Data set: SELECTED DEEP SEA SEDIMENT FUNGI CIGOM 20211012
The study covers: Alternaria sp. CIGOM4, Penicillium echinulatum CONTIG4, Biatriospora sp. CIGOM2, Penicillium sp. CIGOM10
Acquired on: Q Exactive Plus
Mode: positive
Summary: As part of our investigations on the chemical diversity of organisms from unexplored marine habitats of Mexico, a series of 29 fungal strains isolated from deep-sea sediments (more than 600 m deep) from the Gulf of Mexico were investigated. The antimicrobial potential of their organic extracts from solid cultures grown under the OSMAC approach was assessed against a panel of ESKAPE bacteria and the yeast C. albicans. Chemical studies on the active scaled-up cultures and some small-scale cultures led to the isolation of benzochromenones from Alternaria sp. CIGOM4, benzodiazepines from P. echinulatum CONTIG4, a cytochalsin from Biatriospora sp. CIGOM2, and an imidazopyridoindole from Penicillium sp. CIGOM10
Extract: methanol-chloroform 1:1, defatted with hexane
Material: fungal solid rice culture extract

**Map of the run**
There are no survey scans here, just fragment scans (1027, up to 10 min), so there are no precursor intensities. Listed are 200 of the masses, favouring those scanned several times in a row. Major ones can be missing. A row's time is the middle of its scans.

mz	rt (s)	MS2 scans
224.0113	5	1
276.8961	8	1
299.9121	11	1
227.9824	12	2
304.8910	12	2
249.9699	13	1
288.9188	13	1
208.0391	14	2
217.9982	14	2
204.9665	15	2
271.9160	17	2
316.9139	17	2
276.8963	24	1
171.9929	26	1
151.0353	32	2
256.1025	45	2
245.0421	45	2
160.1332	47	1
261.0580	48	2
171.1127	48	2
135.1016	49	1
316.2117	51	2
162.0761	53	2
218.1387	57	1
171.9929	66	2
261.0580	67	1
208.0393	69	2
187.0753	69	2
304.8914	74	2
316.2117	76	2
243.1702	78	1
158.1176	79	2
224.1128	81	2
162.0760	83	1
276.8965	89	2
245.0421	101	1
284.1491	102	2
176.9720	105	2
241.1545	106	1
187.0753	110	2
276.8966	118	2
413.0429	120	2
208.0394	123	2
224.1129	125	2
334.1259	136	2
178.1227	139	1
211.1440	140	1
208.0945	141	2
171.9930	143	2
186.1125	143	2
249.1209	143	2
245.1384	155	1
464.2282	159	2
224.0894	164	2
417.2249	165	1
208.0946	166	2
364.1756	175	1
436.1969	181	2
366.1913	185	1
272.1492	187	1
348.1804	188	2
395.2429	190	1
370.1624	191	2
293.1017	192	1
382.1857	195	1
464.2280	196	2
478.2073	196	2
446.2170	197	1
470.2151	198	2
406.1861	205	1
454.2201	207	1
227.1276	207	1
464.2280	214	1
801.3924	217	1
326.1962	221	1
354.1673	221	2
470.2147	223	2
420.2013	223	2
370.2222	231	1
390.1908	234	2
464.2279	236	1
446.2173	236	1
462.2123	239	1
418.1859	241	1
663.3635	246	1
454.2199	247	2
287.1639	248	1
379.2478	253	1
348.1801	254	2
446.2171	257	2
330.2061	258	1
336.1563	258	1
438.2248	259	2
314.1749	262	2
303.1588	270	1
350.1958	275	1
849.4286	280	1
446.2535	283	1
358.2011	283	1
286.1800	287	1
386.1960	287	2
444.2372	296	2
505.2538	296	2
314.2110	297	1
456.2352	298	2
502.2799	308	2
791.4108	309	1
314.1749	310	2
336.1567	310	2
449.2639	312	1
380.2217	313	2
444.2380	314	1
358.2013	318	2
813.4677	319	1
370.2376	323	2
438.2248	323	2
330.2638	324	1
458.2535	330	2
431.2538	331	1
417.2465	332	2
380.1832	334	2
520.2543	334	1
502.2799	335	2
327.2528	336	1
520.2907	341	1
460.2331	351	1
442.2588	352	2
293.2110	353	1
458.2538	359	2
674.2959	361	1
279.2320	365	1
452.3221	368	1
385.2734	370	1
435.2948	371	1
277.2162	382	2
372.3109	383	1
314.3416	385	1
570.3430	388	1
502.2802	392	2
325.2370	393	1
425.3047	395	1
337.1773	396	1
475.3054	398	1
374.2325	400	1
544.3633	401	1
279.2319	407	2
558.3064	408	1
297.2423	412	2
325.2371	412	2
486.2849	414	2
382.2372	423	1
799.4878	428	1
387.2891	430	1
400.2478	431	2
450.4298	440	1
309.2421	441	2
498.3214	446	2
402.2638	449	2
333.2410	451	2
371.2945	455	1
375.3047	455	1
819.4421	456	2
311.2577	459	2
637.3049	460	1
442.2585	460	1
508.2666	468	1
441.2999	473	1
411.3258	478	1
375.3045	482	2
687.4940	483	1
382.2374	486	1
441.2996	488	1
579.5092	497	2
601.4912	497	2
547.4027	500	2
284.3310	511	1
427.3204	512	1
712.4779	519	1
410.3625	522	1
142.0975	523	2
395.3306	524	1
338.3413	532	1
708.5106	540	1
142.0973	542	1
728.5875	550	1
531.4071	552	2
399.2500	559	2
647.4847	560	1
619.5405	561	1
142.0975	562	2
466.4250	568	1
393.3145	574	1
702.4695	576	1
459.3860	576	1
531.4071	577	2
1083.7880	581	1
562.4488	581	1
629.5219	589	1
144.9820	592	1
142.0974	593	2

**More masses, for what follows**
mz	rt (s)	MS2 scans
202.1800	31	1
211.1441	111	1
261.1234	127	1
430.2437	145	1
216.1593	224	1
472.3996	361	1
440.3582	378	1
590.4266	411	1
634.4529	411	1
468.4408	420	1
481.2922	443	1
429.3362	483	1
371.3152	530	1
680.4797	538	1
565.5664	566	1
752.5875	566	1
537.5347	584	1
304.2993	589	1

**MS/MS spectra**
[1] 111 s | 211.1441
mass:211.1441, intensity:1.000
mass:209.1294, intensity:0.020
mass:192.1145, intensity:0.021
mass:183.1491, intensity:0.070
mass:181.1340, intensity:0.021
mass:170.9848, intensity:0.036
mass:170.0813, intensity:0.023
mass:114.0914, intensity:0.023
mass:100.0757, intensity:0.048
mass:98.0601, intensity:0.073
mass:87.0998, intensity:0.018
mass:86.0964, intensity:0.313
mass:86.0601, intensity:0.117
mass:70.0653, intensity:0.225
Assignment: Tentative: Cyclo(proline-leucine) (C11H18N2O2, [M+H]+), OC1=NC(CC(C)C)C(=O)N2CCCC12, or a close isomer.
Peaks: 70.0653 C4H8N+; 86.0964 C5H12N+; 98.0601 C5H8NO+; 114.0914 C6H12NO+ (C5H7NO lost); 183.1491 C10H19N2O+ (CO lost); 211.1441 C11H19N2O2+ precursor

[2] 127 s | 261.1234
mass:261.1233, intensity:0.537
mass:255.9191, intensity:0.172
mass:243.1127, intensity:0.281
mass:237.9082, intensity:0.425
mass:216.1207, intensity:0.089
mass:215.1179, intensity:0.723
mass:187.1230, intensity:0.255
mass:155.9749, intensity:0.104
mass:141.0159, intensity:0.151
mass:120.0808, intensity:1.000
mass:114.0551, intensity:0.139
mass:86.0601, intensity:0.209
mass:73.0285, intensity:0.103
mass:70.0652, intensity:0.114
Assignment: Likely cyclo(-L-Phe-D-6-Hyp), O=C1C(Cc2ccccc2)N=C(O)C2(O)CCCN12 or a close isomer (C14H16N2O3, [M+H]+).
Chance of each structure for C14H16N2O3 [M+H]+: cyclo(-L-Phe-D-6-Hyp), O=C1C(Cc2ccccc2)N=C(O)C2(O)CCCN12 0.19; cyclo(Phe-4-Hyp), O=C1C(Cc2ccccc2)N=C(O)C2CC(O)CN12 0.04; 3S-hydroxylcyclo(S-Pro-S-Phe), O=C1NC(Cc2ccccc2)C(=O)N2C(O)CCC12 0.03; something else 0.74
Peaks: 70.0652 C4H8N+; 73.0285 C3H5O2+; 86.0601 C4H8NO+; 114.0551 C5H8NO2+; 120.0808 C8H10N+; 187.1230 C12H15N2+ (C2H2O3 lost); 215.1179 C13H15N2O+ (CH2O2 lost); 243.1127 C14H15N2O2+ (H2O lost); 261.1233 C14H17N2O3+ precursor

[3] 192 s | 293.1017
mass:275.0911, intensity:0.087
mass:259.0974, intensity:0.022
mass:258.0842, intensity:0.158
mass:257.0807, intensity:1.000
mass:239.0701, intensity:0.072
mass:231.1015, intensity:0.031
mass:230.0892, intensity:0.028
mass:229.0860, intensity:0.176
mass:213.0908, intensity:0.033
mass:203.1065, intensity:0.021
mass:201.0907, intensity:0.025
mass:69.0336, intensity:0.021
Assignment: [M+H]+, C15H16O6, COc1cc(O)c2c(c1)C1=CC(O)C(O)CC1(C)OC2=O, Altenuene [level 2].
Peaks: 201.0907 C13H13O2+ (C2H4O4 lost); 203.1065 C13H15O2+ (C2H2O4 lost); 213.0908 C14H13O2+ (CH4O4 lost); 229.0860 C14H13O3+ (CH2O2 + H2O lost); 231.1015 C14H15O3+ (CH2O3 lost); 239.0701 C15H11O3+ (3 H2O lost); 257.0807 C15H13O4+ (2 H2O lost); 275.0911 C15H15O5+ (H2O lost)

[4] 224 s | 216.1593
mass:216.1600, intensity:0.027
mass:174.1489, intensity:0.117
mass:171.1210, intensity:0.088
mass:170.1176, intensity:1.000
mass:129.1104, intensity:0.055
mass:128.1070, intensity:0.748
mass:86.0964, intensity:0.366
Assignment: Best structure, with high confidence: Ethyl 3-(N-butylacetamido)propionate, CCCCN(CCC(=O)OCC)C(C)=O (C11H21NO3, [M+H]+).
Chance of each structure for C11H21NO3 [M+H]+: Ethyl 3-(N-butylacetamido)propionate, CCCCN(CCC(=O)OCC)C(C)=O 0.95; something else 0.05
Peaks: 86.0964 C5H12N+; 128.1070 C7H14NO+ from *CN(CCCC)C(C)=O; 170.1176 C9H16NO2+ (C2H6O lost); 174.1489 C9H20NO2+ (C2H2O lost); 216.1600 C11H22NO3+ precursor

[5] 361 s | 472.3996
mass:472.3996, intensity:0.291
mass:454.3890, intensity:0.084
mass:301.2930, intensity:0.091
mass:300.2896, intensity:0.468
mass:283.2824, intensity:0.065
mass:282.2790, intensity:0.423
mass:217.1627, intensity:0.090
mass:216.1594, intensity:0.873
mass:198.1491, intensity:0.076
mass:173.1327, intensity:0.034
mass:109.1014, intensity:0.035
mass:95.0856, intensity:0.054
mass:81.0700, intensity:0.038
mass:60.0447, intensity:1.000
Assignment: A weak lead: Cer 27:1;O4, C27H53NO5, [M+H]+.
Peaks: 60.0447 C2H6NO+; 95.0856 C7H11+; 198.1491 C11H20NO2+; 216.1594 C11H22NO3+; 282.2790 C18H36NO+; 300.2896 C18H38NO2+; 454.3890 C27H52NO4+ (H2O lost); 472.3996 C27H54NO5+ precursor

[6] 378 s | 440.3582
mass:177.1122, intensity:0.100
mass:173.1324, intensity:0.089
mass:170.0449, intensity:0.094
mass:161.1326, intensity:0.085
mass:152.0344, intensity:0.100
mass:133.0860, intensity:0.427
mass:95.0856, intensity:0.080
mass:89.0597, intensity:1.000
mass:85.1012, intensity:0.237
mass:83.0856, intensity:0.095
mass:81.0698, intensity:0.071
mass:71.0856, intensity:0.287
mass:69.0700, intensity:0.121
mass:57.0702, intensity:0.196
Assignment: Tentatively CCCCCCCCCCOCCOCCOCCOCCOCCOCCO or a related isomer (C22H46O7, [M+NH4]+).
Chance of each structure for C22H46O7 [M+NH4]+: CCCCCCCCCCOCCOCCOCCOCCOCCOCCO 0.43; CC(C)CCCCCCCOCCOCCOCCOCCOCCOCCO 0.04; something else 0.53
Peaks: 57.0702 C4H9+; 69.0700 C5H9+; 71.0856 C5H11+; 81.0698 C6H9+; 83.0856 C6H11+; 85.1012 C6H13+; 89.0597 C4H9O2+; 95.0856 C7H11+; 133.0860 C6H13O3+; 177.1122 C8H17O4+

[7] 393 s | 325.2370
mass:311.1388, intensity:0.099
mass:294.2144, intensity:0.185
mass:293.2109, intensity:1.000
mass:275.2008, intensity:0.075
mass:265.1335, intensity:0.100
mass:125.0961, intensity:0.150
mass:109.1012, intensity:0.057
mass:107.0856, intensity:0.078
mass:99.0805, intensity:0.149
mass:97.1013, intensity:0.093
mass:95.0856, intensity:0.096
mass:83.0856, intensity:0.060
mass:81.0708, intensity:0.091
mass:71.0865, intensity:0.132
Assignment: A weak lead: FA 18:3;O2 methyl ester, C19H32O4, [M+H]+.
Peaks: 71.0865 C5H11+; 81.0708 C6H9+; 83.0856 C6H11+; 95.0856 C7H11+; 97.1013 C7H13+; 99.0805 C6H11O+; 107.0856 C8H11+; 109.1012 C8H13+; 125.0961 C8H13O+; 275.2008 C18H27O2+; 293.2109 C18H29O3+ (CH4O lost)

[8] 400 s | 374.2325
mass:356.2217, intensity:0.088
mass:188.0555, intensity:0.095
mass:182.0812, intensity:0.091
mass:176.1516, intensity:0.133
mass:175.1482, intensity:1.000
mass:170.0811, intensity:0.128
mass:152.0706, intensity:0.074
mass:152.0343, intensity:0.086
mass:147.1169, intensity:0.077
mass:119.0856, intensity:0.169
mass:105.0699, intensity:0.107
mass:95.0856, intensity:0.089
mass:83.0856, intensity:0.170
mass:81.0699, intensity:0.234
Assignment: Formula C22H31NO4, ion [M+H]+. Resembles Equisetin (CC=CC1C=CC2CC(C)CCC2C1(C)C(O)=C1C(=O)C(CO)N(C)C1=O) but not peak for peak; possibly an isomer.
Peaks: 81.0699 C6H9+; 83.0856 C6H11+; 95.0856 C7H11+; 105.0699 C8H9+; 119.0856 C9H11+; 147.1169 C11H15+; 152.0343 C7H6NO3+; 152.0706 C8H10NO2+; 170.0811 C8H12NO3+; 175.1482 C13H19+; 182.0812 C9H12NO3+; 356.2217 C22H30NO3+ (H2O lost)

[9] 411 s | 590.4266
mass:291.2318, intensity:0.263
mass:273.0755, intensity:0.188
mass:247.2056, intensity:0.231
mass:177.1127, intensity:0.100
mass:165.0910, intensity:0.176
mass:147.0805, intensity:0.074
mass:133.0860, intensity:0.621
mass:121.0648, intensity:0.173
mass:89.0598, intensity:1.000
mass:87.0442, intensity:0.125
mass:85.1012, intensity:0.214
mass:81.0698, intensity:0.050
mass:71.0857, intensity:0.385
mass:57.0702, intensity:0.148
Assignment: Tentatively CCCCCCCCCc1ccc(OCCOCCOCCOCCOCCOCCOCCOCCO)cc1 or a related isomer (C31H56O9, [M+NH4]+).
Chance of each structure for C31H56O9 [M+NH4]+: CCCCCCCCCc1ccc(OCCOCCOCCOCCOCCOCCOCCOCCO)cc1 0.42; CCCCCCC(C)(C)c1ccc(OCCOCCOCCOCCOCCOCCOCCOCCO)cc1 0.07; CCC(C)CCC(CC)c1ccc(OCCOCCOCCOCCOCCOCCOCCOCCO)cc1 0.03; something else 0.48
Peaks: 57.0702 C4H9+; 71.0857 C5H11+; 81.0698 C6H9+; 85.1012 C6H13+; 87.0442 C4H7O2+; 121.0648 C8H9O+; 147.0805 C10H11O+; 165.0910 C10H13O2+; 247.2056 C17H27O+; 291.2318 C19H31O2+

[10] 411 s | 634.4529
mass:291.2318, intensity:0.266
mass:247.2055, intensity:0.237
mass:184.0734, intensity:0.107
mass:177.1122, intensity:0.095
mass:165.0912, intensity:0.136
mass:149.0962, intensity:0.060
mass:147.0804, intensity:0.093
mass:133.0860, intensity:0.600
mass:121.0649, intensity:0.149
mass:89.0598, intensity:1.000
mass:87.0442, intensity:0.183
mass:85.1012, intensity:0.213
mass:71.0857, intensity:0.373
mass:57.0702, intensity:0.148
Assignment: Formula C33H60O10, ion [M+NH4]+. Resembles Nonoxynol-9 (CCCCCCCCCc1ccc(OCCOCCOCCOCCOCCOCCOCCOCCOCCO)cc1) but not peak for peak; possibly an isomer.
Peaks: 57.0702 C4H9+; 71.0857 C5H11+; 85.1012 C6H13+; 87.0442 C4H7O2+; 89.0598 C4H9O2+; 121.0649 C8H9O+; 133.0860 C6H13O3+; 147.0804 C10H11O+; 149.0962 C10H13O+; 165.0912 C10H13O2+; 177.1122 C8H17O4+; 247.2055 C17H27O+; 291.2318 C19H31O2+

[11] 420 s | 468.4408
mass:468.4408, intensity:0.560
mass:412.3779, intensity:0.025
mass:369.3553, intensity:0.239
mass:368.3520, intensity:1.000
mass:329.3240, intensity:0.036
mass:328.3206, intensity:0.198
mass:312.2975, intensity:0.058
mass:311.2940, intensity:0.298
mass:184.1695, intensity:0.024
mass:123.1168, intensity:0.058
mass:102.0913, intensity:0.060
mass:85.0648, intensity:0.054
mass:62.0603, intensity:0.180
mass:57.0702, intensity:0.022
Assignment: Likely CCCCCCCCCCCCCCCCCC(=O)OCCN1C(C)(C)CC(O)CC1(C)C or a close isomer (C29H57NO3, [M+H]+).
Peaks: 62.0603 C2H8NO+; 85.0648 C5H9O+; 102.0913 C5H12NO+; 123.1168 C9H15+; 311.2940 C20H39O2+; 328.3206 C20H42NO2+; 368.3520 C23H46NO2+; 468.4408 C29H58NO3+ precursor

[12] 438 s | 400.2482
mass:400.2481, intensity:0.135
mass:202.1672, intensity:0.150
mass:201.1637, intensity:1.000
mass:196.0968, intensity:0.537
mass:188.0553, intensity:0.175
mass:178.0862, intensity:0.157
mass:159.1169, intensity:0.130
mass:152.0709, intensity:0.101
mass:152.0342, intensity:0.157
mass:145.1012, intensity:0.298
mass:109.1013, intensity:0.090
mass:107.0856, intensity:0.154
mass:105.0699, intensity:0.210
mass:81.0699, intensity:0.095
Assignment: [M+H]+ of C24H33NO4. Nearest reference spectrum Altersetin, CC=CC=CC1C=CC2CC(C)CCC2C1(C)C(O)=C1C(=O)C(C(C)O)N=C1O; the fit is partial, so an isomer is as likely. Could also be CC=CC=CC1C=CC2CC(C)CCC2C1(C)C(=O)c1c(O)[nH]c(C(C)O)c1O.
Peaks: 81.0699 C6H9+; 105.0699 C8H9+; 107.0856 C8H11+; 109.1013 C8H13+; 145.1012 C11H13+; 152.0342 C7H6NO3+; 152.0709 C8H10NO2+; 178.0862 C10H12NO2+; 196.0968 C10H14NO3+; 201.1637 C15H21+; 400.2481 C24H34NO4+ precursor

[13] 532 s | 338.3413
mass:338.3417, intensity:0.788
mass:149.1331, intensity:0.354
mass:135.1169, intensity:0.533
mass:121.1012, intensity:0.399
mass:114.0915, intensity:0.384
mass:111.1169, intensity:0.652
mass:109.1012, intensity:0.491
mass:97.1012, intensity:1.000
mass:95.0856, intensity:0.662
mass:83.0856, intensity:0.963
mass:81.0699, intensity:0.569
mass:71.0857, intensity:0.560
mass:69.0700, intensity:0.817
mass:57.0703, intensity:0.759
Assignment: Lipid FA 22:1 amide (C22H43NO, [M+H]+), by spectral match.
Peaks: 57.0703 C4H9+; 69.0700 C5H9+; 71.0857 C5H11+; 81.0699 C6H9+; 83.0856 C6H11+; 95.0856 C7H11+; 97.1012 C7H13+; 109.1012 C8H13+; 111.1169 C8H15+; 114.0915 C6H12NO+; 121.1012 C9H13+; 135.1169 C10H15+; 149.1331 C11H17+; 338.3417 C22H44NO+ precursor

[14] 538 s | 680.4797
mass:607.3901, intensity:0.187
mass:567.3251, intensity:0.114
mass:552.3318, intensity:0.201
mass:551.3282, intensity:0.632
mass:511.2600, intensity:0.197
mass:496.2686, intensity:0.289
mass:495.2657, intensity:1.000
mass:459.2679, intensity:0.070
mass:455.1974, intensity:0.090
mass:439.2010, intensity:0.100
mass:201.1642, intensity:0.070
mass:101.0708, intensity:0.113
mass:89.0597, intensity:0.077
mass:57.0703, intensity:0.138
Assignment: Tentatively Tris(2,4-di-tert-butylphenyl)phosphate, CC(C)(C)c1ccc(OP(=O)(Oc2ccc(C(C)(C)C)cc2C(C)(C)C)Oc2ccc(C(C)(C)C)cc2C(C)(C)C)c(C(C)(C)C)c1 or a related isomer (C42H63O4P, [M+NH4]+).
Chance of each structure for C42H63O4P [M+NH4]+: Tris(2,4-di-tert-butylphenyl)phosphate, CC(C)(C)c1ccc(OP(=O)(Oc2ccc(C(C)(C)C)cc2C(C)(C)C)Oc2ccc(C(C)(C)C)cc2C(C)(C)C)c(C(C)(C)C)c1 0.13; tris(3,5-ditert-butylphenyl) phosphate, CC(C)(C)c1cc(OP(=O)(Oc2cc(C(C)(C)C)cc(C(C)(C)C)c2)Oc2cc(C(C)(C)C)cc(C(C)(C)C)c2)cc(C(C)(C)C)c1 0.03; something else 0.84
Peaks: 57.0703 C4H9+; 201.1642 C15H21+; 495.2657 C30H40O4P+; 551.3282 C34H48O4P+; 607.3901 C38H56O4P+ (C4H11N lost)

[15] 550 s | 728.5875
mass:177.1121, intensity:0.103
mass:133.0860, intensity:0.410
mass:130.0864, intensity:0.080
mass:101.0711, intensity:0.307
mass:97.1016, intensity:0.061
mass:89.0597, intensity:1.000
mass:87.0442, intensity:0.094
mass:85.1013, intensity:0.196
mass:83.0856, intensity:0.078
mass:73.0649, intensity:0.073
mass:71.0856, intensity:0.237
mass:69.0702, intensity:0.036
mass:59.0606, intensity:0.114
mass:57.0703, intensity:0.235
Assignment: Tentatively CCCCCCCCCCCCCCCCCCOCCOCCOCCOCCOCCOCCOCCOCCOCCOCCO or a related isomer (C38H78O11, [M+NH4]+).
Peaks: 57.0703 C4H9+; 71.0856 C5H11+; 73.0649 C4H9O+; 83.0856 C6H11+; 85.1013 C6H13+; 87.0442 C4H7O2+; 97.1016 C7H13+

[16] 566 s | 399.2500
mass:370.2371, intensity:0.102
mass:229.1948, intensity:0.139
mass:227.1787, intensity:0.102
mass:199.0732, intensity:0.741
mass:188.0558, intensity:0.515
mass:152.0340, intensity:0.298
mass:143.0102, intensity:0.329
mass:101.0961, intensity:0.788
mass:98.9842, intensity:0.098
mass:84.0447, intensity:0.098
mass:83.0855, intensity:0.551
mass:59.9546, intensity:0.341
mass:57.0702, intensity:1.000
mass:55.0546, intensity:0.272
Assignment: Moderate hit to Tri(butoxyethyl)phosphate, CCCCOCCOP(=O)(OCCOCCCC)OCCOCCCC; C18H39O7P as [M+H]+. The formula is firmer than the structure.
Peaks: 55.0546 C4H7+; 57.0702 C4H9+; 83.0855 C6H11+; 98.9842 H4O4P+; 101.0961 C6H13O+; 143.0102 C2H8O5P+; 199.0732 C6H16O5P+

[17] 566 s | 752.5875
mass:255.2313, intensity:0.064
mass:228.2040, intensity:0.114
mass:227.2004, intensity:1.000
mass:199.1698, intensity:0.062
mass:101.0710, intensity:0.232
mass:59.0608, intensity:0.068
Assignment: Tentatively CCCCCCCCCCCC(=O)OCCOCCOCCOCCOCCOCCOCCOCCOC(=O)CCCCCCCCCCC or a related isomer (C40H78O11, [M+NH4]+).
Peaks: 199.1698 C12H23O2+; 227.2004 C14H27O2+; 255.2313 C16H31O2+

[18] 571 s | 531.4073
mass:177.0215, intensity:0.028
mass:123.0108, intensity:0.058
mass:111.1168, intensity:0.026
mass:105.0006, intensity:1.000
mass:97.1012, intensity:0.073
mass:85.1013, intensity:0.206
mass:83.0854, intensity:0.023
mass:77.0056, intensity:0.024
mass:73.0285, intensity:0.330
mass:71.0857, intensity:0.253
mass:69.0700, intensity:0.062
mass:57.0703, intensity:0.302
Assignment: Likely CCCCCCCCCCCCOC(=O)CCSCCC(=O)OCCCCCCC(O)CCCCC or a close isomer (C30H58O5S, [M+H]+).
Peaks: 57.0703 C4H9+; 69.0700 C5H9+; 71.0857 C5H11+; 73.0285 C3H5O2+; 85.1013 C6H13+; 97.1012 C7H13+; 105.0006 C3H5O2S+; 123.0108 C3H7O3S+

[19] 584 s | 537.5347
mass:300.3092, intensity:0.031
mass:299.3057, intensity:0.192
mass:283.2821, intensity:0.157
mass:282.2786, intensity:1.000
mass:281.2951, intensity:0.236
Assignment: Tentatively N-[2-(hexadecanoylamino)ethyl]hexadecanamide, CCCCCCCCCCCCCCCC(=O)NCCNC(=O)CCCCCCCCCCCCCCC or a related isomer (C34H68N2O2, [M+H]+). Class: Fatty Acyls.
Peaks: 281.2951 C18H37N2+; 282.2786 C18H36NO+; 299.3057 C18H39N2O+

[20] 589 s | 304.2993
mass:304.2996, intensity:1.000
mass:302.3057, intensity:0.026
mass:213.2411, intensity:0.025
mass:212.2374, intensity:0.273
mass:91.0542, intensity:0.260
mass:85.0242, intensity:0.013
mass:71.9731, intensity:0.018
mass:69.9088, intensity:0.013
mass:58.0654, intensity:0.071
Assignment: Likely Benzododecinium, CCCCCCCCCCCC[N+](C)(C)Cc1ccccc1 or a close isomer (C21H38N, [M]+). Class: Benzene and substituted derivatives.
Peaks: 58.0654 C3H8N+; 91.0542 C7H7+; 212.2374 C14H30N+ (C7H8 lost); 304.2996 C21H38N+ precursor

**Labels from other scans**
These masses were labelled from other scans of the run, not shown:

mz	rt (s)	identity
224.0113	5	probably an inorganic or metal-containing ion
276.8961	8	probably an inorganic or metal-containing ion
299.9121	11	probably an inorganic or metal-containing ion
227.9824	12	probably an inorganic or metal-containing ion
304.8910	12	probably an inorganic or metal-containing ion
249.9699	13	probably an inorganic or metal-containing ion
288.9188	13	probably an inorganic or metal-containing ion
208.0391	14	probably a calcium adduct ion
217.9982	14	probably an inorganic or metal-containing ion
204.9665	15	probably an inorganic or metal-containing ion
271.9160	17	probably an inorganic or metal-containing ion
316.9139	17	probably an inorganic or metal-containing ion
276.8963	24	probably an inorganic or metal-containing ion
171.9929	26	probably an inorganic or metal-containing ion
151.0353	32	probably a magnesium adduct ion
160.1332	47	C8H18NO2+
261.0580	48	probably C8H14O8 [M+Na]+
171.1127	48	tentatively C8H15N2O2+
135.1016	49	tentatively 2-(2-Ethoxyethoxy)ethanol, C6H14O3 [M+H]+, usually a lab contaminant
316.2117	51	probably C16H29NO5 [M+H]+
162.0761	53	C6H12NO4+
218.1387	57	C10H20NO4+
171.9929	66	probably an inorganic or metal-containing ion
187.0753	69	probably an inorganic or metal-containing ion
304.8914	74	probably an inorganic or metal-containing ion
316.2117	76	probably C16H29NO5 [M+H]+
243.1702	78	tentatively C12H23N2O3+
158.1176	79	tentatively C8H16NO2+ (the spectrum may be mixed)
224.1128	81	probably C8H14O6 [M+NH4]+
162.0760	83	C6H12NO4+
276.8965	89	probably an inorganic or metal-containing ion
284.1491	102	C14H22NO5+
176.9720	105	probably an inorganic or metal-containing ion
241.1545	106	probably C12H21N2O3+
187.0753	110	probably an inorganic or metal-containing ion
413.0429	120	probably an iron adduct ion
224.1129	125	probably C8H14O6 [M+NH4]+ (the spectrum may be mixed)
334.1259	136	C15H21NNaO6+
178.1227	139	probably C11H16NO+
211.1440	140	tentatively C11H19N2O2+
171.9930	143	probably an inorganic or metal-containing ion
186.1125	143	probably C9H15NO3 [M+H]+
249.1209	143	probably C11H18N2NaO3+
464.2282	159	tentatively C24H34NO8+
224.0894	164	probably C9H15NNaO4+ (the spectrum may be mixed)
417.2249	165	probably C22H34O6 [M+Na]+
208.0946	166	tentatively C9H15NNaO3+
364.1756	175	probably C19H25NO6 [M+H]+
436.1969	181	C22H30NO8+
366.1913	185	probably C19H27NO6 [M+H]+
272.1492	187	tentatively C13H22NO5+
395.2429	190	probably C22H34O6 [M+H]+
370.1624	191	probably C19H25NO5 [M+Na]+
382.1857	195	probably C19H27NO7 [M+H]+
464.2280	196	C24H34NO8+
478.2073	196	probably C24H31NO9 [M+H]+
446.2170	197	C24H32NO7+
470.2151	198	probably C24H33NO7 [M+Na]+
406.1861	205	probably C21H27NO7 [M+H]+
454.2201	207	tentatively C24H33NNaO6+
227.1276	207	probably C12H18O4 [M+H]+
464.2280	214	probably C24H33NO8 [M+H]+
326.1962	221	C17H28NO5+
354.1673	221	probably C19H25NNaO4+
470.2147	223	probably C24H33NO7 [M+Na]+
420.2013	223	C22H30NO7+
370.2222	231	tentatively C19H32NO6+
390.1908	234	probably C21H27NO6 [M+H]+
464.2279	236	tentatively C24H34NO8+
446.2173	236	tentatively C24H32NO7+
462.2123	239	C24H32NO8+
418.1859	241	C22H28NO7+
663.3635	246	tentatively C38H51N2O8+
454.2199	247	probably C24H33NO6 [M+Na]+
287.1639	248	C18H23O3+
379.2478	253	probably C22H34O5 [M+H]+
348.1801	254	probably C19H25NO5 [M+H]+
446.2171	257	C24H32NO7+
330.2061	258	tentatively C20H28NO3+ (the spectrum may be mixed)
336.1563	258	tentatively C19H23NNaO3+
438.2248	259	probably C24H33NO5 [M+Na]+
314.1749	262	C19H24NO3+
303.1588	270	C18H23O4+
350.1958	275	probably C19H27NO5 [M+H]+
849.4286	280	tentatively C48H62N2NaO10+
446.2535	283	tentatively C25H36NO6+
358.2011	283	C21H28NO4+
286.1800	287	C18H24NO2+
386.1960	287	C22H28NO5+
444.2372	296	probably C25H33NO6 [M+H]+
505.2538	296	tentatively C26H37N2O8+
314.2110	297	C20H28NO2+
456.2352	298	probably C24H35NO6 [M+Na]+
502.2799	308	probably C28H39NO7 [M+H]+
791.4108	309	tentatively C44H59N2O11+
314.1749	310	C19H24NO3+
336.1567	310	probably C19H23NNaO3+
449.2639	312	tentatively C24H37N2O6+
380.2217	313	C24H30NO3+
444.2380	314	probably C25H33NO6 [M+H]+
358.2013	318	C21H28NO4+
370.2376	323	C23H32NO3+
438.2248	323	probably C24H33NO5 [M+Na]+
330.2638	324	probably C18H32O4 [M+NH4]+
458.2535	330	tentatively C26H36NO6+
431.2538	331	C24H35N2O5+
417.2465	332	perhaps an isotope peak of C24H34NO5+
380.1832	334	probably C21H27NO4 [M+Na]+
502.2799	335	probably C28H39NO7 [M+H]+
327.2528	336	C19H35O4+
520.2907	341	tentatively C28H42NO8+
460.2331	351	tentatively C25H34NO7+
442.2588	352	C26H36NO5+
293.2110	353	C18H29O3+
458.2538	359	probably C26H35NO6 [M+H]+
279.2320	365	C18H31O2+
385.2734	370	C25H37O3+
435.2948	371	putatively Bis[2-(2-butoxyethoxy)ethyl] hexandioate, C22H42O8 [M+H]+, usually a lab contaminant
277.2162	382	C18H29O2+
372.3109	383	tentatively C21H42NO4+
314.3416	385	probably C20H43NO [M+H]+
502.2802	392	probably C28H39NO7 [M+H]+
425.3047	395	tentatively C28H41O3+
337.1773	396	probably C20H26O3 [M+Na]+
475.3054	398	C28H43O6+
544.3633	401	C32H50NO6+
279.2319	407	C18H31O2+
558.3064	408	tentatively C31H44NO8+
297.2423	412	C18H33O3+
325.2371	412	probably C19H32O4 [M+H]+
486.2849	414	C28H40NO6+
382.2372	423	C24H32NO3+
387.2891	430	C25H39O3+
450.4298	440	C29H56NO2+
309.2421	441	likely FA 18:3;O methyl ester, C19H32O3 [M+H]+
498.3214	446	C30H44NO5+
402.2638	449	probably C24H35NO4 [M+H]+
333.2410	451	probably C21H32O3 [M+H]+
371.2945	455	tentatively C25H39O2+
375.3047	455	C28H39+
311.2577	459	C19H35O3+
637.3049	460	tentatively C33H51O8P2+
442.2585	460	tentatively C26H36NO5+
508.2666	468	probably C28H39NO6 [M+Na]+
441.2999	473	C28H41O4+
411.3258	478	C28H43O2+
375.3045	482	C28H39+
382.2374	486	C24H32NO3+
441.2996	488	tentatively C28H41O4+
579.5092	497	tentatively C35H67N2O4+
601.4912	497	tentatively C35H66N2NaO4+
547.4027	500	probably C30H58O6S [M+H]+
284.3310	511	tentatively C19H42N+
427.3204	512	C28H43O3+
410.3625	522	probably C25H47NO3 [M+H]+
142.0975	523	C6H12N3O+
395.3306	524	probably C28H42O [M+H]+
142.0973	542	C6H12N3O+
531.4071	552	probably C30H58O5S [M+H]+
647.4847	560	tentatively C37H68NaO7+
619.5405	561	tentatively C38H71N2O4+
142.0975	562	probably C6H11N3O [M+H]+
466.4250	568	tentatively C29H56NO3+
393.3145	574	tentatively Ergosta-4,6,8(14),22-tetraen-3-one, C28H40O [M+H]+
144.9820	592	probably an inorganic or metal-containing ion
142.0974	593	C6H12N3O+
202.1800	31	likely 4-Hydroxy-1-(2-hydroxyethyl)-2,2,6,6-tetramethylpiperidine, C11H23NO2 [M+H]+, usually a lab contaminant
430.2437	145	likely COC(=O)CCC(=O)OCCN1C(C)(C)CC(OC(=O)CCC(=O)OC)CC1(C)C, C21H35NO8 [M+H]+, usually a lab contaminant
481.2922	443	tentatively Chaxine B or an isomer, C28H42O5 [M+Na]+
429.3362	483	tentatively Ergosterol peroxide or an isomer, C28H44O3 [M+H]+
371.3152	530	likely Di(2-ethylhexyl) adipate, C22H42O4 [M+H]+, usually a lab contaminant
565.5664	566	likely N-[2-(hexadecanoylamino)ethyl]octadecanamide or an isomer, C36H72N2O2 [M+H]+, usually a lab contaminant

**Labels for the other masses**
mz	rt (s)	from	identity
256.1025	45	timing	probably [M+NH4]+ of the molecule that gives 261.0580 (C8H14O8)
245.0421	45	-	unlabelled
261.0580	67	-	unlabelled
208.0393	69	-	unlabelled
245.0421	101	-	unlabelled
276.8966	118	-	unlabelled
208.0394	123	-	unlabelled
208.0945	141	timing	probably [M+Na]+ of the molecule that gives 186.1125 (C9H15NO3)
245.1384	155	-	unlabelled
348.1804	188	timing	probably [M+H-H2O]+ of the molecule that gives 366.1913 (C19H27NO6)
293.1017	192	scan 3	putatively Altenuene, C15H16O6 [M+H]+
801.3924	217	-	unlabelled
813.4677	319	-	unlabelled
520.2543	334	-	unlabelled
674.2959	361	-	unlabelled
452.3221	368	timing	probably [M+NH4]+ of the molecule that gives 435.2948 (putatively Bis[2-(2-butoxyethoxy)ethyl] hexandioate), usually a lab contaminant
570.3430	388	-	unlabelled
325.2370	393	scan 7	tentatively FA 18:3;O2 methyl ester, C19H32O4 [M+H]+
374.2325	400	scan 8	tentatively Equisetin or an isomer, C22H31NO4 [M+H]+
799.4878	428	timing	probably [2M+H]+ of the molecule that gives 400.2478 (tentatively Altersetin or an isomer)
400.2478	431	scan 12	tentatively Altersetin or an isomer, C24H33NO4 [M+H]+
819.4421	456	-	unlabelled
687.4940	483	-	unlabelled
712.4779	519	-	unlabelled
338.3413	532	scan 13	putatively FA 22:1 amide, C22H43NO [M+H]+, usually a lab contaminant
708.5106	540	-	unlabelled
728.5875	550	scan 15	tentatively CCCCCCCCCCCCCCCCCCOCCOCCOCCOCCOCCOCCOCCOCCOCCOCCO or an isomer, C38H78O11 [M+NH4]+, usually a lab contaminant
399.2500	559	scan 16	tentatively Tri(butoxyethyl)phosphate or an isomer, C18H39O7P [M+H]+, usually a lab contaminant
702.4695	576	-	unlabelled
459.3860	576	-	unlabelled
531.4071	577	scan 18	likely CCCCCCCCCCCCOC(=O)CCSCCC(=O)OCCCCCCC(O)CCCCC or an isomer, C30H58O5S [M+H]+, usually a lab contaminant
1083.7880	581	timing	probably [2M+Na]+ of the molecule that gives 531.4071 (likely CCCCCCCCCCCCOC(=O)CCSCCC(=O)OCCCCCCC(O)CCCCC or an isomer), usually a lab contaminant
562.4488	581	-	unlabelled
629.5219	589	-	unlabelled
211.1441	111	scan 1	tentatively Cyclo(proline-leucine) or an isomer, C11H18N2O2 [M+H]+
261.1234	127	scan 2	likely cyclo(-L-Phe-D-6-Hyp) or an isomer, C14H16N2O3 [M+H]+
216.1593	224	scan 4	Ethyl 3-(N-butylacetamido)propionate, C11H21NO3 [M+H]+
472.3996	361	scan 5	tentatively Cer 27:1;O4, C27H53NO5 [M+H]+
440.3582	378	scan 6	tentatively CCCCCCCCCCOCCOCCOCCOCCOCCOCCO or an isomer, C22H46O7 [M+NH4]+, usually a lab contaminant
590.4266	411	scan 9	tentatively CCCCCCCCCc1ccc(OCCOCCOCCOCCOCCOCCOCCOCCO)cc1 or an isomer, C31H56O9 [M+NH4]+, usually a lab contaminant
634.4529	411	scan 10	tentatively Nonoxynol-9 or an isomer, C33H60O10 [M+NH4]+, usually a lab contaminant
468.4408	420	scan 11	likely CCCCCCCCCCCCCCCCCC(=O)OCCN1C(C)(C)CC(O)CC1(C)C or an isomer, C29H57NO3 [M+H]+, usually a lab contaminant
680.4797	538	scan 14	tentatively Tris(2,4-di-tert-butylphenyl)phosphate or an isomer, C42H63O4P [M+NH4]+, usually a lab contaminant
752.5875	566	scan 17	tentatively CCCCCCCCCCCC(=O)OCCOCCOCCOCCOCCOCCOCCOCCOC(=O)CCCCCCCCCCC or an isomer, C40H78O11 [M+NH4]+, usually a lab contaminant
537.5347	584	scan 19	tentatively N-[2-(hexadecanoylamino)ethyl]hexadecanamide or an isomer, C34H68N2O2 [M+H]+, usually a lab contaminant
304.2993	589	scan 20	likely Benzododecinium or an isomer, C21H38N [M]+, usually a lab contaminant

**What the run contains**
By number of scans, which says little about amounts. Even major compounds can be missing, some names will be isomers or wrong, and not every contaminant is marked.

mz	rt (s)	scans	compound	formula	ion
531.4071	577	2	likely CCCCCCCCCCCCOC(=O)CCSCCC(=O)OCCCCCCC(O)CCCCC or an isomer, usually a lab contaminant	C30H58O5S	[M+H]+
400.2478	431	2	tentatively Altersetin or an isomer	C24H33NO4	[M+H]+
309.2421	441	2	likely FA 18:3;O methyl ester	C19H32O3	[M+H]+
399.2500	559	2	tentatively Tri(butoxyethyl)phosphate or an isomer, usually a lab contaminant	C18H39O7P	[M+H]+
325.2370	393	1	tentatively FA 18:3;O2 methyl ester	C19H32O4	[M+H]+
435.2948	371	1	putatively Bis[2-(2-butoxyethoxy)ethyl] hexandioate, usually a lab contaminant	C22H42O8	[M+H]+
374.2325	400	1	tentatively Equisetin or an isomer	C22H31NO4	[M+H]+
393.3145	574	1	tentatively Ergosta-4,6,8(14),22-tetraen-3-one	C28H40O	[M+H]+
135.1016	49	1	tentatively 2-(2-Ethoxyethoxy)ethanol, usually a lab contaminant	C6H14O3	[M+H]+
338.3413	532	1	putatively FA 22:1 amide, usually a lab contaminant	C22H43NO	[M+H]+
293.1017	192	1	putatively Altenuene	C15H16O6	[M+H]+
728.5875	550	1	tentatively CCCCCCCCCCCCCCCCCCOCCOCCOCCOCCOCCOCCOCCOCCOCCOCCO or an isomer, usually a lab contaminant	C38H78O11	[M+NH4]+
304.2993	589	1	likely Benzododecinium or an isomer, usually a lab contaminant	C21H38N	[M]+
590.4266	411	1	tentatively CCCCCCCCCc1ccc(OCCOCCOCCOCCOCCOCCOCCOCCO)cc1 or an isomer, usually a lab contaminant	C31H56O9	[M+NH4]+
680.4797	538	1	tentatively Tris(2,4-di-tert-butylphenyl)phosphate or an isomer, usually a lab contaminant	C42H63O4P	[M+NH4]+
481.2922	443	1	tentatively Chaxine B or an isomer	C28H42O5	[M+Na]+
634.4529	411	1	tentatively Nonoxynol-9 or an isomer, usually a lab contaminant	C33H60O10	[M+NH4]+
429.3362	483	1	tentatively Ergosterol peroxide or an isomer	C28H44O3	[M+H]+
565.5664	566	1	likely N-[2-(hexadecanoylamino)ethyl]octadecanamide or an isomer, usually a lab contaminant	C36H72N2O2	[M+H]+
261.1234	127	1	likely cyclo(-L-Phe-D-6-Hyp) or an isomer	C14H16N2O3	[M+H]+
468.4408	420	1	likely CCCCCCCCCCCCCCCCCC(=O)OCCN1C(C)(C)CC(O)CC1(C)C or an isomer, usually a lab contaminant	C29H57NO3	[M+H]+
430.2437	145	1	likely COC(=O)CCC(=O)OCCN1C(C)(C)CC(OC(=O)CCC(=O)OC)CC1(C)C, usually a lab contaminant	C21H35NO8	[M+H]+
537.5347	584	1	tentatively N-[2-(hexadecanoylamino)ethyl]hexadecanamide or an isomer, usually a lab contaminant	C34H68N2O2	[M+H]+
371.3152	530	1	likely Di(2-ethylhexyl) adipate, usually a lab contaminant	C22H42O4	[M+H]+
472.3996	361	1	tentatively Cer 27:1;O4	C27H53NO5	[M+H]+
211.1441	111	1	tentatively Cyclo(proline-leucine) or an isomer	C11H18N2O2	[M+H]+
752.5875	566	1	tentatively CCCCCCCCCCCC(=O)OCCOCCOCCOCCOCCOCCOCCOCCOC(=O)CCCCCCCCCCC or an isomer, usually a lab contaminant	C40H78O11	[M+NH4]+
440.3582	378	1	tentatively CCCCCCCCCCOCCOCCOCCOCCOCCOCCO or an isomer, usually a lab contaminant	C22H46O7	[M+NH4]+
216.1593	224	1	Ethyl 3-(N-butylacetamido)propionate	C11H21NO3	[M+H]+
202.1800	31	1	likely 4-Hydroxy-1-(2-hydroxyethyl)-2,2,6,6-tetramethylpiperidine, usually a lab contaminant	C11H23NO2	[M+H]+